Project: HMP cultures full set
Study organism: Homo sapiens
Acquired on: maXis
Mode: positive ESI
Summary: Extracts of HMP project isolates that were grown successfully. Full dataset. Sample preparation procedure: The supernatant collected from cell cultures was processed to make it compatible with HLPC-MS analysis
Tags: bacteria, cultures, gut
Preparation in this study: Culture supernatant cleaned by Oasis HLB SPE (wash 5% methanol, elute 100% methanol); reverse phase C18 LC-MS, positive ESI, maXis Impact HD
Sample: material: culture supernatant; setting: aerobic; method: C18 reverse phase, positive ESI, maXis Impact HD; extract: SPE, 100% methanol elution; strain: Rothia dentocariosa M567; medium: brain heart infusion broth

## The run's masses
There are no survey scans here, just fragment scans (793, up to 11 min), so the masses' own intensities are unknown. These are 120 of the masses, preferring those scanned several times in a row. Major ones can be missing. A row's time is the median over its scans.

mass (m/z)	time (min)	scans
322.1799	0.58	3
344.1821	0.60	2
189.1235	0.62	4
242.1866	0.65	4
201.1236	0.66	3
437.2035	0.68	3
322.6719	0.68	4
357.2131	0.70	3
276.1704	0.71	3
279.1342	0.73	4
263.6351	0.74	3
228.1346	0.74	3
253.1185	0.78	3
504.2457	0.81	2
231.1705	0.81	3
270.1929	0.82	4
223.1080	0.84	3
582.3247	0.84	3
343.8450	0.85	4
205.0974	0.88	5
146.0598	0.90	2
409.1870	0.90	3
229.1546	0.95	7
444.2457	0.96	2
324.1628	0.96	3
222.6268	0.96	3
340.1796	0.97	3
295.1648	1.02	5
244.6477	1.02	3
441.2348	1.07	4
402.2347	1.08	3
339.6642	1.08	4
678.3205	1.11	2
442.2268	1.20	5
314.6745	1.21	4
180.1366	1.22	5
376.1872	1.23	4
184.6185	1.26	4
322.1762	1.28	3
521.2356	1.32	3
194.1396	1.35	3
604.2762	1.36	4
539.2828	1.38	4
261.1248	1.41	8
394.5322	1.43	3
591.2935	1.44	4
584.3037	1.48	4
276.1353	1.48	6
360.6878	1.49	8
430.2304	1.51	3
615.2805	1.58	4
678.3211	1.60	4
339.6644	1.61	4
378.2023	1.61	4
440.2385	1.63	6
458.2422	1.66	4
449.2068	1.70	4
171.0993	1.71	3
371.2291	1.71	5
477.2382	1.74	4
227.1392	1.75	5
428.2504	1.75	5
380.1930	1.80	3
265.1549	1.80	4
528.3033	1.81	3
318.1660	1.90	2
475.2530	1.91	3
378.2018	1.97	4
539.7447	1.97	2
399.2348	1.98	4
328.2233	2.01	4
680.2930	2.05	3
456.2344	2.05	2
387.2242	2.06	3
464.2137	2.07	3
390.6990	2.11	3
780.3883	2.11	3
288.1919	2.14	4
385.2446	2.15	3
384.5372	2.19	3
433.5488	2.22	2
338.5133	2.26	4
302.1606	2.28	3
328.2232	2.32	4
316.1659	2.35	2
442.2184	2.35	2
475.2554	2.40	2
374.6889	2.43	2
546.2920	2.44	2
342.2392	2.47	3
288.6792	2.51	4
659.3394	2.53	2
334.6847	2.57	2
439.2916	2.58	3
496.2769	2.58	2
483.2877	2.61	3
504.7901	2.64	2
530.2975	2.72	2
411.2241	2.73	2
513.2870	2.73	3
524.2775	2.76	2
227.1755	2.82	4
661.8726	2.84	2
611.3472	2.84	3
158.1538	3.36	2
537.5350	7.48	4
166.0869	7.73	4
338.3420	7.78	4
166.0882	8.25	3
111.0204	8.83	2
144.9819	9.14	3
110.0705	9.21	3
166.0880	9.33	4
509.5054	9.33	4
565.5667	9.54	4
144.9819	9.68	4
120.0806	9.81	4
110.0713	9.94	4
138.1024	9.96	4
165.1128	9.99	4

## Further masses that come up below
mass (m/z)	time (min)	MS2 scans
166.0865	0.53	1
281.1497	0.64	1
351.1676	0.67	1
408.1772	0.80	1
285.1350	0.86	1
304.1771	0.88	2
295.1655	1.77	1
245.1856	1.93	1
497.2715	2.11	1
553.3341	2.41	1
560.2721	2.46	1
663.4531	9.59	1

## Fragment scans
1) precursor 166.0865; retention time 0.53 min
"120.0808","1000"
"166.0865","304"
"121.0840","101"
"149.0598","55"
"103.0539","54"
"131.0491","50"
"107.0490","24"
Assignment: Level 2: Phenylalanine | C9H11NO2 | [M+H]+ | NC(Cc1ccccc1)C(=O)O. Compound class: Organic acids and derivatives > Carboxylic acids and derivatives.
Peak assignments: m/z 166.0865 C9H12NO2+ (precursor); m/z 149.0598 C9H9O2+; m/z 131.0491 C9H7O+; m/z 107.0490 C7H7O+; m/z 103.0539 C8H7+

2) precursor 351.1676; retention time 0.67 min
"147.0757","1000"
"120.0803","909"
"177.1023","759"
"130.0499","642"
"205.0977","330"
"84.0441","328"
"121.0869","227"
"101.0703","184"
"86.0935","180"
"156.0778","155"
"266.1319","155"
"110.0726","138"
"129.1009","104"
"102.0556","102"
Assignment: Likely Gly-Phe-Gln, NCC(=O)NC(Cc1ccccc1)C(=O)NC(CCC(N)=O)C(=O)O or a close isomer (C16H22N4O5, [M+H]+). Likely class: Carboxylic acids and derivatives.
Peak assignments: m/z 205.0977 C11H13N2O2+; m/z 177.1023 C10H13N2O+; m/z 147.0757 C5H11N2O3+; m/z 130.0499 C5H8NO3+; m/z 129.1009 C6H13N2O+; m/z 102.0556 C4H8NO2+; m/z 101.0703 C4H9N2O+; m/z 84.0441 C4H6NO+

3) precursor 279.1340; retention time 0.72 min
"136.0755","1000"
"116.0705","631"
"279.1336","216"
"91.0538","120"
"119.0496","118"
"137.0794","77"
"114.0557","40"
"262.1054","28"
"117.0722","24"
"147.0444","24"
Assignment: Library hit: tyrosyl-proline; C14H18N2O4; [M+H]+; NC(Cc1ccc(O)cc1)C(=O)N1CCCC1C(=O)O. (Organic acids and derivatives > Carboxylic acids and derivatives).
Peak assignments: m/z 279.1336 C14H19N2O4+ (precursor); m/z 262.1054 C14H16NO4+; m/z 147.0444 C9H7O2+; m/z 136.0755 C8H10NO+ tyrosine immonium; m/z 119.0496 C8H7O+; m/z 116.0705 C5H10NO2+; m/z 114.0557 C5H8NO2+; m/z 91.0538 C7H7+ benzyl/tropylium

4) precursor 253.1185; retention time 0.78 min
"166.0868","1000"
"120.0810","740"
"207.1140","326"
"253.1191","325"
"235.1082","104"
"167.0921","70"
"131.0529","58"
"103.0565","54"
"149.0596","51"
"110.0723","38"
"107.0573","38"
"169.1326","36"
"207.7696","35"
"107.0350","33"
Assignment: Likely Ser-phe, NC(CO)C(=O)NC(Cc1ccccc1)C(=O)O or a close isomer (C12H16N2O4, [M+H]+). Likely class: Carboxylic acids and derivatives.
Peak assignments: m/z 253.1191 C12H17N2O4+ (precursor); m/z 235.1082 C12H15N2O3+; m/z 166.0868 C9H12NO2+; m/z 149.0596 C9H9O2+

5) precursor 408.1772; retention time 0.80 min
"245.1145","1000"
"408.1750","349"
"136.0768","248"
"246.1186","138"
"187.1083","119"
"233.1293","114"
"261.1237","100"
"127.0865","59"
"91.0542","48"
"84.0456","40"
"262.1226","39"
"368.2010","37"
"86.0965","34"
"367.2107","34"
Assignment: Likely Tyr-Pro-Glu, NC(Cc1ccc(O)cc1)C(=O)N1CCCC1C(=O)NC(CCC(=O)O)C(=O)O or a close isomer (C19H25N3O7, [M+H]+). Likely class: Polypeptides.
Peak assignments: m/z 408.1750 C19H26N3O7+ (precursor); m/z 261.1237 C14H17N2O3+; m/z 245.1145 C13H15N3O2+•; m/z 233.1293 C13H17N2O2+; m/z 187.1083 C8H15N2O3+; m/z 127.0865 C6H11N2O+; m/z 91.0542 C7H7+

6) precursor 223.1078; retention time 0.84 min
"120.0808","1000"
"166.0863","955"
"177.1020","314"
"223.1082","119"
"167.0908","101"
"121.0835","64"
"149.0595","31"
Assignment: Level 2: Glycyl-L-phenylalanine | C11H14N2O3 | [M+H]+ | NCC(=O)NC(Cc1ccccc1)C(=O)O No standard was run, so an isomer is possible. Class: Carboxylic acids and derivatives.
Peak assignments: m/z 223.1082 C11H15N2O3+ (precursor); m/z 177.1020 C10H13N2O+; m/z 166.0863 C9H12NO2+; m/z 149.0595 C9H9O2+

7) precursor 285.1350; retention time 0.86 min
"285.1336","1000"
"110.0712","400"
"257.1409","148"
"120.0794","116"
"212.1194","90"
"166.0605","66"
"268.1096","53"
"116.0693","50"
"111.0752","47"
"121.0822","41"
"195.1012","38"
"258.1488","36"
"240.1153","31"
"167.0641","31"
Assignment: Tentatively CYCLO(-HIS-PHE), O=C1NC(Cc2cnc[nH]2)C(=O)NC1Cc1ccccc1 or a related isomer (C15H16N4O2, [M+H]+). Likely class: Carboxylic acids and derivatives.
Peak assignments: m/z 285.1336 C15H17N4O2+ (precursor); m/z 257.1409 C14H17N4O+; m/z 166.0605 C7H8N3O2+; m/z 116.0693 C5H10NO2+; m/z 110.0712 C5H8N3+

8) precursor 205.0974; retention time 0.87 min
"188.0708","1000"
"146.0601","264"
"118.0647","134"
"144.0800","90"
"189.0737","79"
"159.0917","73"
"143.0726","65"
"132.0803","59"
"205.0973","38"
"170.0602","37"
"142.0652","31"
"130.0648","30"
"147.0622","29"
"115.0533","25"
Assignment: [M+H]+ of Tryptophan (C11H12N2O2); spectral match. NC(Cc1c[nH]c2ccccc12)C(=O)O Alternative with the same formula: O=C(O)CNCc1c[nH]c2ccccc12. (Organoheterocyclic compounds > Indoles and derivatives).
Peak assignments: m/z 205.0973 C11H13N2O2+ (precursor); m/z 188.0708 C11H10NO2+; m/z 170.0602 C11H8NO+; m/z 159.0917 C10H11N2+; m/z 146.0601 C9H8NO+; m/z 144.0800 C10H10N+; m/z 142.0652 C10H8N+; m/z 132.0803 C9H10N+; m/z 130.0648 C9H8N+; m/z 118.0647 C8H8N+; m/z 115.0533 C9H7+

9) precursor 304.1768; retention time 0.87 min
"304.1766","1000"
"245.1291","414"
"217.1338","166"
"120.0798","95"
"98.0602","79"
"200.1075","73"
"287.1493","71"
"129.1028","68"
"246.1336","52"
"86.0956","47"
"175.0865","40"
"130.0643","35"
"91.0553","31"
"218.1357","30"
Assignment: Likely N=C(N)NCCCC1NC(=O)C(Cc2ccccc2)NC1=O or a close isomer (C15H21N5O2, [M+H]+). Likely class: Carboxylic acids and derivatives.
Peak assignments: m/z 304.1766 C15H22N5O2+ (precursor); m/z 287.1493 C15H19N4O2+; m/z 245.1291 C14H17N2O2+; m/z 217.1338 C13H17N2O+; m/z 200.1075 C13H14NO+; m/z 175.0865 C10H11N2O+; m/z 130.0643 C9H8N+; m/z 129.1028 C6H13N2O+; m/z 98.0602 C5H8NO+; m/z 86.0956 C5H12N+

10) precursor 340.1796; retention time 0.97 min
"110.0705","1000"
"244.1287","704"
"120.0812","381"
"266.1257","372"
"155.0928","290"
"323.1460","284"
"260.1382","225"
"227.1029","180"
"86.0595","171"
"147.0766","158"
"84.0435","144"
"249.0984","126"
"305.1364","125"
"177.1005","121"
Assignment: Likely Alogliptin, Cn1c(=O)cc(N2CCCC(N)C2)n(Cc2ccccc2C#N)c1=O or a close isomer (C18H21N5O2, [M+H]+). This scan alone may not settle the call.
Ranked candidates for C18H21N5O2 [M+H]+: Alogliptin, Cn1c(=O)cc(N2CCCC(N)C2)n(Cc2ccccc2C#N)c1=O 0.40; not listed 0.60
Peak assignments: m/z 305.1364 C18H17N4O+; m/z 260.1382 C14H18N3O2+; m/z 249.0984 C14H11N5+•; m/z 227.1029 C13H13N3O+•; m/z 155.0928 C6H11N4O+; m/z 110.0705 C5H8N3+; m/z 86.0595 C4H8NO+; m/z 84.0435 C4H6NO+

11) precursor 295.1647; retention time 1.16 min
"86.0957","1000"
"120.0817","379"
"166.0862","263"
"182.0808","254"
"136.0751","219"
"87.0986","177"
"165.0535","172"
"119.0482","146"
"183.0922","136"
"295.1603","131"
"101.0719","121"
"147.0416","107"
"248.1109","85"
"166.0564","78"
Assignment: Likely H-Leu-Tyr-OH, CC(C)CC(N)C(=O)NC(Cc1ccc(O)cc1)C(=O)O or a close isomer (C15H22N2O4, [M+H]+). Likely class: Carboxylic acids and derivatives.
Ranked candidates for C15H22N2O4 [M+H]+: H-Leu-Tyr-OH, CC(C)CC(N)C(=O)NC(Cc1ccc(O)cc1)C(=O)O 0.32; Ile-Tyr, CCC(C)C(N)C(=O)NC(Cc1ccc(O)cc1)C(=O)O 0.28; not listed 0.40
Peak assignments: m/z 183.0922 C12H11N2+; m/z 182.0808 C9H12NO3+; m/z 166.0862 C9H12NO2+; m/z 165.0535 C9H9O3+; m/z 136.0751 C8H10NO+; m/z 119.0482 C8H7O+; m/z 101.0719 C4H9N2O+; m/z 86.0957 C5H12N+

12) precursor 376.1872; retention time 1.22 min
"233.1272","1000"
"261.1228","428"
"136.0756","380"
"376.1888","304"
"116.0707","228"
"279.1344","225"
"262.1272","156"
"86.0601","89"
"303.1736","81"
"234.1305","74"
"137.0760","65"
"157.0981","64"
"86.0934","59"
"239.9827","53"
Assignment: Likely Pro-Tyr-Pro, O=C(NC(Cc1ccc(O)cc1)C(=O)N1CCCC1C(=O)O)C1CCCN1 or a close isomer (C19H25N3O5, [M+H]+).
Peak assignments: m/z 376.1888 C19H26N3O5+ (precursor); m/z 279.1344 C14H19N2O4+; m/z 261.1228 C14H17N2O3+; m/z 233.1272 C13H17N2O2+; m/z 136.0756 C8H10NO+; m/z 116.0707 C5H10NO2+; m/z 86.0601 C4H8NO+

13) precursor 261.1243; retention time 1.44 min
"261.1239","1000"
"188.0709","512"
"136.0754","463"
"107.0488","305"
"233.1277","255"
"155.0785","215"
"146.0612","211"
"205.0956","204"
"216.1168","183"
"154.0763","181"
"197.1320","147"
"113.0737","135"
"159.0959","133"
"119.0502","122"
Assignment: Likely cyclo(tyrosyl-prolyl), O=C1NC(Cc2ccc(O)cc2)C(=O)N2CCCC12 or a close isomer (C14H16N2O3, [M+H]+).

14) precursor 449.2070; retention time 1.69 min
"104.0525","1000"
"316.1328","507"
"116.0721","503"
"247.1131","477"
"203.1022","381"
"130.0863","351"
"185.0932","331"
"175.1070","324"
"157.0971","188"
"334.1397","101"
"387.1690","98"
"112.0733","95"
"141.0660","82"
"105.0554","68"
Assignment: Likely CSCCC(NC(=O)C(NC(=O)C(N)C(C)O)C(C)O)C(=O)N1CCCC1C(=O)O or a close isomer (C18H32N4O7S, [M+H]+). Likely class: Carboxylic acids and derivatives.
Peak assignments: m/z 387.1690 C16H27N4O5S+; m/z 316.1328 C13H22N3O4S+; m/z 247.1131 C15H19OS+; m/z 203.1022 C8H15N2O4+; m/z 185.0932 C11H11N3+•; m/z 175.1070 C7H15N2O3+; m/z 157.0971 C7H13N2O2+; m/z 141.0660 C6H9N2O2+; m/z 130.0863 C6H12NO2+; m/z 104.0525 C4H10NS+

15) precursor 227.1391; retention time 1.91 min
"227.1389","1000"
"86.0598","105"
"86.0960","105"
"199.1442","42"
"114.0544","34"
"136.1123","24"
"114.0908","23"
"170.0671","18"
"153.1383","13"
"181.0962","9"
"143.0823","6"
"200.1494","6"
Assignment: Neutral formula C11H18N2O3 ([M+H]+); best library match cyclo(L-Leu-L-4-Hyp), SMILES CC(C)CC1NC(=O)C2CC(O)CN2C1=O. No standard was run, so an isomer is possible. Belongs to Organic acids and derivatives / Carboxylic acids and derivatives.
Peak assignments: m/z 227.1389 C11H19N2O3+ (precursor); m/z 199.1442 C10H19N2O2+; m/z 153.1383 C9H17N2+; m/z 143.0823 C6H11N2O2+; m/z 136.1123 C9H14N+; m/z 114.0908 C6H12NO+; m/z 114.0544 C5H8NO2+; m/z 86.0960 C5H12N+; m/z 86.0598 C4H8NO+

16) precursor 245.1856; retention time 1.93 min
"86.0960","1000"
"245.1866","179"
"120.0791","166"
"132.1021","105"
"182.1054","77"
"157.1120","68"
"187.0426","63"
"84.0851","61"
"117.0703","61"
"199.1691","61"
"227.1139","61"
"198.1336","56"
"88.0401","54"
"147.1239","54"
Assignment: Likely H-Ile-Leu-OH, CCC(C)C(N)C(=O)NC(CC(C)C)C(=O)O or a close isomer (C12H24N2O3, [M+H]+). Likely class: Carboxylic acids and derivatives.
Peak assignments: m/z 245.1866 C12H25N2O3+ (precursor); m/z 132.1021 C6H14NO2+; m/z 117.0703 C9H9+; m/z 88.0401 C3H6NO2+; m/z 86.0960 C5H12N+

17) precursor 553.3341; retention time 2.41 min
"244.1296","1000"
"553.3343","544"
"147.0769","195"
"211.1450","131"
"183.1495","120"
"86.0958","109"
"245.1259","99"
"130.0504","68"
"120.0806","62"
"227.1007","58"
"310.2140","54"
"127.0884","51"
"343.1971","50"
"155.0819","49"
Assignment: Tentatively CC(C)CC(N)C(=O)N1CCCC1C(=O)NC(C(=O)N1CCCC1C(=O)NC(CCC(N)=O)C(=O)O)C(C)C or a related isomer (C26H44N6O7, [M+H]+).
Peak assignments: m/z 553.3343 C26H45N6O7+ (precursor); m/z 343.1971 C15H27N4O5+; m/z 211.1450 C11H19N2O2+; m/z 183.1495 C10H19N2O+; m/z 155.0819 C7H11N2O2+; m/z 147.0769 C5H11N2O3+; m/z 130.0504 C5H8NO3+; m/z 86.0958 C5H12N+

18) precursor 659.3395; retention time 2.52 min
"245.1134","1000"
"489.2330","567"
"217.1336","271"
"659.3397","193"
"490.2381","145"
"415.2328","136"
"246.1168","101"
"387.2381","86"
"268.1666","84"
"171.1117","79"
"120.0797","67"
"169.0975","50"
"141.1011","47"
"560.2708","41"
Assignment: Likely CC(NC(=O)C(N)C(C)C)C(=O)N1CCCC1C(=O)NC(Cc1ccccc1)C(=O)N1CCCC1C(=O)NC(CCC(=O)O)C(=O)O or a close isomer (C32H46N6O9, [M+H]+). Likely class: Carboxylic acids and derivatives.
Peak assignments: m/z 659.3397 C32H47N6O9+ (precursor); m/z 560.2708 C27H38N5O8+; m/z 489.2330 C24H33N4O7+; m/z 217.1336 C13H17N2O+; m/z 171.1117 C8H15N2O2+; m/z 169.0975 C8H13N2O2+; m/z 141.1011 C7H13N2O+

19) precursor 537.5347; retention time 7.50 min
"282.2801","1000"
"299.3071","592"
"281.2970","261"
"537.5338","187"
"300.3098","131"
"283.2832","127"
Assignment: Tentatively N-[2-(hexadecanoylamino)ethyl]hexadecanamide, CCCCCCCCCCCCCCCC(=O)NCCNC(=O)CCCCCCCCCCCCCCC or a related isomer (C34H68N2O2, [M+H]+). Likely class: Fatty Acyls.
Peak assignments: m/z 537.5338 C34H69N2O2+ (precursor); m/z 299.3071 C18H39N2O+; m/z 282.2801 C18H36NO+

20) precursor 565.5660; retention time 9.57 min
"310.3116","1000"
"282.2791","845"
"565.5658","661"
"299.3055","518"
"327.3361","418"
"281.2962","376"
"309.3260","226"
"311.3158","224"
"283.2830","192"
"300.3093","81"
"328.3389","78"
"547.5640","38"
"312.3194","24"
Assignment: Likely N-[2-(hexadecanoylamino)ethyl]octadecanamide, CCCCCCCCCCCCCCCCCC(=O)NCCNC(=O)CCCCCCCCCCCCCCC or a close isomer (C36H72N2O2, [M+H]+). Likely class: Fatty Acyls.
Peak assignments: m/z 565.5658 C36H73N2O2+ (precursor); m/z 327.3361 C20H43N2O+; m/z 310.3116 C20H40NO+; m/z 309.3260 C20H41N2+; m/z 299.3055 C18H39N2O+; m/z 282.2791 C18H36NO+; m/z 281.2962 C18H37N2+

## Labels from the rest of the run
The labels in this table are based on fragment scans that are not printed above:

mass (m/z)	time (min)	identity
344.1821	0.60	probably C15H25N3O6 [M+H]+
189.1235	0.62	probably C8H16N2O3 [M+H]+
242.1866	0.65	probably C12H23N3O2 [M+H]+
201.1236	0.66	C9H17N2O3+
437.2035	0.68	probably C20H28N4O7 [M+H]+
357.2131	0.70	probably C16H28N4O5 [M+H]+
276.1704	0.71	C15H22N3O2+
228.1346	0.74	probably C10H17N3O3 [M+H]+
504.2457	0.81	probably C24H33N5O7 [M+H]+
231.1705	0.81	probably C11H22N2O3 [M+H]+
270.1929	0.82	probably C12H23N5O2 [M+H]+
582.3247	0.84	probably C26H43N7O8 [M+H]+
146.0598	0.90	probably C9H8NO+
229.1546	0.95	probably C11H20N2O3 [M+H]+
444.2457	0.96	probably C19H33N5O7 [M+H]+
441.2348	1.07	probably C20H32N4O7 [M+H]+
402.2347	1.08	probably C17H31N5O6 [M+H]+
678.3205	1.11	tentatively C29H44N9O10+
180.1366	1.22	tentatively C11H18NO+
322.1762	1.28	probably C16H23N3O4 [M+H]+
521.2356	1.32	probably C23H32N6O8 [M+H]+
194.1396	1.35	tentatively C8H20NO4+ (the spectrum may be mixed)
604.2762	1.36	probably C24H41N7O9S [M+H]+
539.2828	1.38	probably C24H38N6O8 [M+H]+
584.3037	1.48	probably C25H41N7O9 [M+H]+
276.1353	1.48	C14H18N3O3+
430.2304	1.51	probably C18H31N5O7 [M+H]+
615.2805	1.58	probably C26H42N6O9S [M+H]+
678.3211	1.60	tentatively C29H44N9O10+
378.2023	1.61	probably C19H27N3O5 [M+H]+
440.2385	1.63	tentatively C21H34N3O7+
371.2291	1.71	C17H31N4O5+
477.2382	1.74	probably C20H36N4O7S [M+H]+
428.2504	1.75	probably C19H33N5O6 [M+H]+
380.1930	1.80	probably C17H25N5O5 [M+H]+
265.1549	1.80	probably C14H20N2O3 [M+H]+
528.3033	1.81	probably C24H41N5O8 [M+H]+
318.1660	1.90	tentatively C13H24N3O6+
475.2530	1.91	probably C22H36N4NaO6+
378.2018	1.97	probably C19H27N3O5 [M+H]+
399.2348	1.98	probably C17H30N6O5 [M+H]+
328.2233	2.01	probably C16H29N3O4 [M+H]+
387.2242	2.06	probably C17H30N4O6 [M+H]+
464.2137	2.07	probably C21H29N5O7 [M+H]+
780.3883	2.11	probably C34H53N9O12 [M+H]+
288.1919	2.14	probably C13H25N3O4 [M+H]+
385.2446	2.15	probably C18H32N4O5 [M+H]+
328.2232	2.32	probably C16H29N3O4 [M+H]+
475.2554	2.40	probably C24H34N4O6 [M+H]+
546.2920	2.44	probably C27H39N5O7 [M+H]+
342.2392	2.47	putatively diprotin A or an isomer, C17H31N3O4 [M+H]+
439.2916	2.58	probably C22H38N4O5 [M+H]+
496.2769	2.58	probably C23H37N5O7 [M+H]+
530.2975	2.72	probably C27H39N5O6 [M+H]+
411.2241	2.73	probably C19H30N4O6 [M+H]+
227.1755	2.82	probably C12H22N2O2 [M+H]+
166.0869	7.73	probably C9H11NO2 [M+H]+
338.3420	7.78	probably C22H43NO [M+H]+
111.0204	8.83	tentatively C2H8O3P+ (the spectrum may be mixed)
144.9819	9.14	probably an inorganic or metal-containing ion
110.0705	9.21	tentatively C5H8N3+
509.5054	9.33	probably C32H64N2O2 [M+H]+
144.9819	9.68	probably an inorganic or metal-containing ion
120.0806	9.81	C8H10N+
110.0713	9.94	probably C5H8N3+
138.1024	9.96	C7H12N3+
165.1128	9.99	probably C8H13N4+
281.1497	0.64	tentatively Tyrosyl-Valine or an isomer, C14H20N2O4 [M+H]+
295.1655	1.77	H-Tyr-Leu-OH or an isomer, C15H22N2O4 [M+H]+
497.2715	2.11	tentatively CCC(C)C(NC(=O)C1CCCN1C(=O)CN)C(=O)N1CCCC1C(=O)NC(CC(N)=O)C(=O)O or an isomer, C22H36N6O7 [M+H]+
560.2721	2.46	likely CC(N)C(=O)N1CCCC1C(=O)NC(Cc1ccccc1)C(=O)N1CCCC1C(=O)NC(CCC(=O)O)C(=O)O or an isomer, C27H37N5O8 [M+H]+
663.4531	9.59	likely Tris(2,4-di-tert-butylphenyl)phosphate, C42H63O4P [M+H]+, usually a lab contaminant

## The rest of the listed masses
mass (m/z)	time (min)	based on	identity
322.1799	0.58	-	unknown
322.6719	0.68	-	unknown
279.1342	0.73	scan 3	putatively tyrosyl-proline, C14H18N2O4 [M+H]+
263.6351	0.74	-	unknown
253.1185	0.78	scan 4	likely Ser-phe or an isomer, C12H16N2O4 [M+H]+
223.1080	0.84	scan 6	putatively Glycyl-L-phenylalanine, C11H14N2O3 [M+H]+
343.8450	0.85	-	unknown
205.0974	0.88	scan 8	putatively Tryptophan or an isomer, C11H12N2O2 [M+H]+
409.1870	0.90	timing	probably [2M+H]+ of the molecule that gives 205.0974 (putatively Tryptophan or an isomer)
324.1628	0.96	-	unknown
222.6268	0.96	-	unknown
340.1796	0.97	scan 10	likely Alogliptin or an isomer, C18H21N5O2 [M+H]+
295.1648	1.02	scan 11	likely H-Leu-Tyr-OH or an isomer, C15H22N2O4 [M+H]+
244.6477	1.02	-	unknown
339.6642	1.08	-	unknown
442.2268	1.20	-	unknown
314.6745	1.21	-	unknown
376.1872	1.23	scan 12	likely Pro-Tyr-Pro or an isomer, C19H25N3O5 [M+H]+
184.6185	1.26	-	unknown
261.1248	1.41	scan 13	likely cyclo(tyrosyl-prolyl) or an isomer, C14H16N2O3 [M+H]+
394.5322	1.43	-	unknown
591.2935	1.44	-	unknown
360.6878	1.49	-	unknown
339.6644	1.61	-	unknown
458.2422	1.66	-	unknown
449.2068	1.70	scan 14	likely CSCCC(NC(=O)C(NC(=O)C(N)C(C)O)C(C)O)C(=O)N1CCCC1C(=O)O or an isomer, C18H32N4O7S [M+H]+
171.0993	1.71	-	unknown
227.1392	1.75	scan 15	putatively cyclo(L-Leu-L-4-Hyp) or an isomer, C11H18N2O3 [M+H]+
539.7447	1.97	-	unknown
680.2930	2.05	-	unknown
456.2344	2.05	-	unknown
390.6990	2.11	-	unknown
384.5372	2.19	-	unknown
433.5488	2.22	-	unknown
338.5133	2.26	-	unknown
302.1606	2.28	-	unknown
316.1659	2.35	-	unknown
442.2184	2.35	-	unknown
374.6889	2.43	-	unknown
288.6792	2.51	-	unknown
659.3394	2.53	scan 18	likely CC(NC(=O)C(N)C(C)C)C(=O)N1CCCC1C(=O)NC(Cc1ccccc1)C(=O)N1CCCC1C(=O)NC(CCC(=O)O)C(=O)O or an isomer, C32H46N6O9 [M+H]+
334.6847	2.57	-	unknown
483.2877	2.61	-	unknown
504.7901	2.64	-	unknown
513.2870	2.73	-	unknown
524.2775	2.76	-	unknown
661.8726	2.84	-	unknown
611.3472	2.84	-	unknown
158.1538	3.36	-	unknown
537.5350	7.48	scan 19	tentatively N-[2-(hexadecanoylamino)ethyl]hexadecanamide or an isomer, C34H68N2O2 [M+H]+, usually a lab contaminant
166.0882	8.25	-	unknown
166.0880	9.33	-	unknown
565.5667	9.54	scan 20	likely N-[2-(hexadecanoylamino)ethyl]octadecanamide or an isomer, C36H72N2O2 [M+H]+, usually a lab contaminant
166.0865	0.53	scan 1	putatively Phenylalanine, C9H11NO2 [M+H]+
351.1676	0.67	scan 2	likely Gly-Phe-Gln or an isomer, C16H22N4O5 [M+H]+
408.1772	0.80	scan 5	likely Tyr-Pro-Glu or an isomer, C19H25N3O7 [M+H]+
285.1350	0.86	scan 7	tentatively CYCLO(-HIS-PHE) or an isomer, C15H16N4O2 [M+H]+
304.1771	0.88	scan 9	likely N=C(N)NCCCC1NC(=O)C(Cc2ccccc2)NC1=O or an isomer, C15H21N5O2 [M+H]+
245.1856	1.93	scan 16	likely H-Ile-Leu-OH or an isomer, C12H24N2O3 [M+H]+
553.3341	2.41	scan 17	tentatively CC(C)CC(N)C(=O)N1CCCC1C(=O)NC(C(=O)N1CCCC1C(=O)NC(CCC(N)=O)C(=O)O)C(C)C or an isomer, C26H44N6O7 [M+H]+

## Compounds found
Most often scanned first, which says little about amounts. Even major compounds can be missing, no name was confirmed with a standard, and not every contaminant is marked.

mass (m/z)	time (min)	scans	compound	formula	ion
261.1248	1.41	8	likely cyclo(tyrosyl-prolyl) or an isomer	C14H16N2O3	[M+H]+
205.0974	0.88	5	putatively Tryptophan or an isomer	C11H12N2O2	[M+H]+
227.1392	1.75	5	putatively cyclo(L-Leu-L-4-Hyp) or an isomer	C11H18N2O3	[M+H]+
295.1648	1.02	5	likely H-Leu-Tyr-OH or an isomer	C15H22N2O4	[M+H]+
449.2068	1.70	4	likely CSCCC(NC(=O)C(NC(=O)C(N)C(C)O)C(C)O)C(=O)N1CCCC1C(=O)O or an isomer	C18H32N4O7S	[M+H]+
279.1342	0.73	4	putatively tyrosyl-proline	C14H18N2O4	[M+H]+
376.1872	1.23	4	likely Pro-Tyr-Pro or an isomer	C19H25N3O5	[M+H]+
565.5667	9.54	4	likely N-[2-(hexadecanoylamino)ethyl]octadecanamide or an isomer, usually a lab contaminant	C36H72N2O2	[M+H]+
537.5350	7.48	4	tentatively N-[2-(hexadecanoylamino)ethyl]hexadecanamide or an isomer, usually a lab contaminant	C34H68N2O2	[M+H]+
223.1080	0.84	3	putatively Glycyl-L-phenylalanine	C11H14N2O3	[M+H]+
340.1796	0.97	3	likely Alogliptin or an isomer	C18H21N5O2	[M+H]+
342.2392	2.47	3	putatively diprotin A or an isomer	C17H31N3O4	[M+H]+
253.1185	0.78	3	likely Ser-phe or an isomer	C12H16N2O4	[M+H]+
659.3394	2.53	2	likely CC(NC(=O)C(N)C(C)C)C(=O)N1CCCC1C(=O)NC(Cc1ccccc1)C(=O)N1CCCC1C(=O)NC(CCC(=O)O)C(=O)O or an isomer	C32H46N6O9	[M+H]+
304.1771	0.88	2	likely N=C(N)NCCCC1NC(=O)C(Cc2ccccc2)NC1=O or an isomer	C15H21N5O2	[M+H]+
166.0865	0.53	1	putatively Phenylalanine	C9H11NO2	[M+H]+
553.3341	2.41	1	tentatively CC(C)CC(N)C(=O)N1CCCC1C(=O)NC(C(=O)N1CCCC1C(=O)NC(CCC(N)=O)C(=O)O)C(C)C or an isomer	C26H44N6O7	[M+H]+
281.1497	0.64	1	tentatively Tyrosyl-Valine or an isomer	C14H20N2O4	[M+H]+
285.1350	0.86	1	tentatively CYCLO(-HIS-PHE) or an isomer	C15H16N4O2	[M+H]+
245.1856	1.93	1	likely H-Ile-Leu-OH or an isomer	C12H24N2O3	[M+H]+
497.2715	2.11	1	tentatively CCC(C)C(NC(=O)C1CCCN1C(=O)CN)C(=O)N1CCCC1C(=O)NC(CC(N)=O)C(=O)O or an isomer	C22H36N6O7	[M+H]+
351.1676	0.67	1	likely Gly-Phe-Gln or an isomer	C16H22N4O5	[M+H]+
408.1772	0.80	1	likely Tyr-Pro-Glu or an isomer	C19H25N3O7	[M+H]+
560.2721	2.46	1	likely CC(N)C(=O)N1CCCC1C(=O)NC(Cc1ccccc1)C(=O)N1CCCC1C(=O)NC(CCC(=O)O)C(=O)O or an isomer	C27H37N5O8	[M+H]+
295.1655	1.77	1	H-Tyr-Leu-OH or an isomer	C15H22N2O4	[M+H]+
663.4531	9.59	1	likely Tris(2,4-di-tert-butylphenyl)phosphate, usually a lab contaminant	C42H63O4P	[M+H]+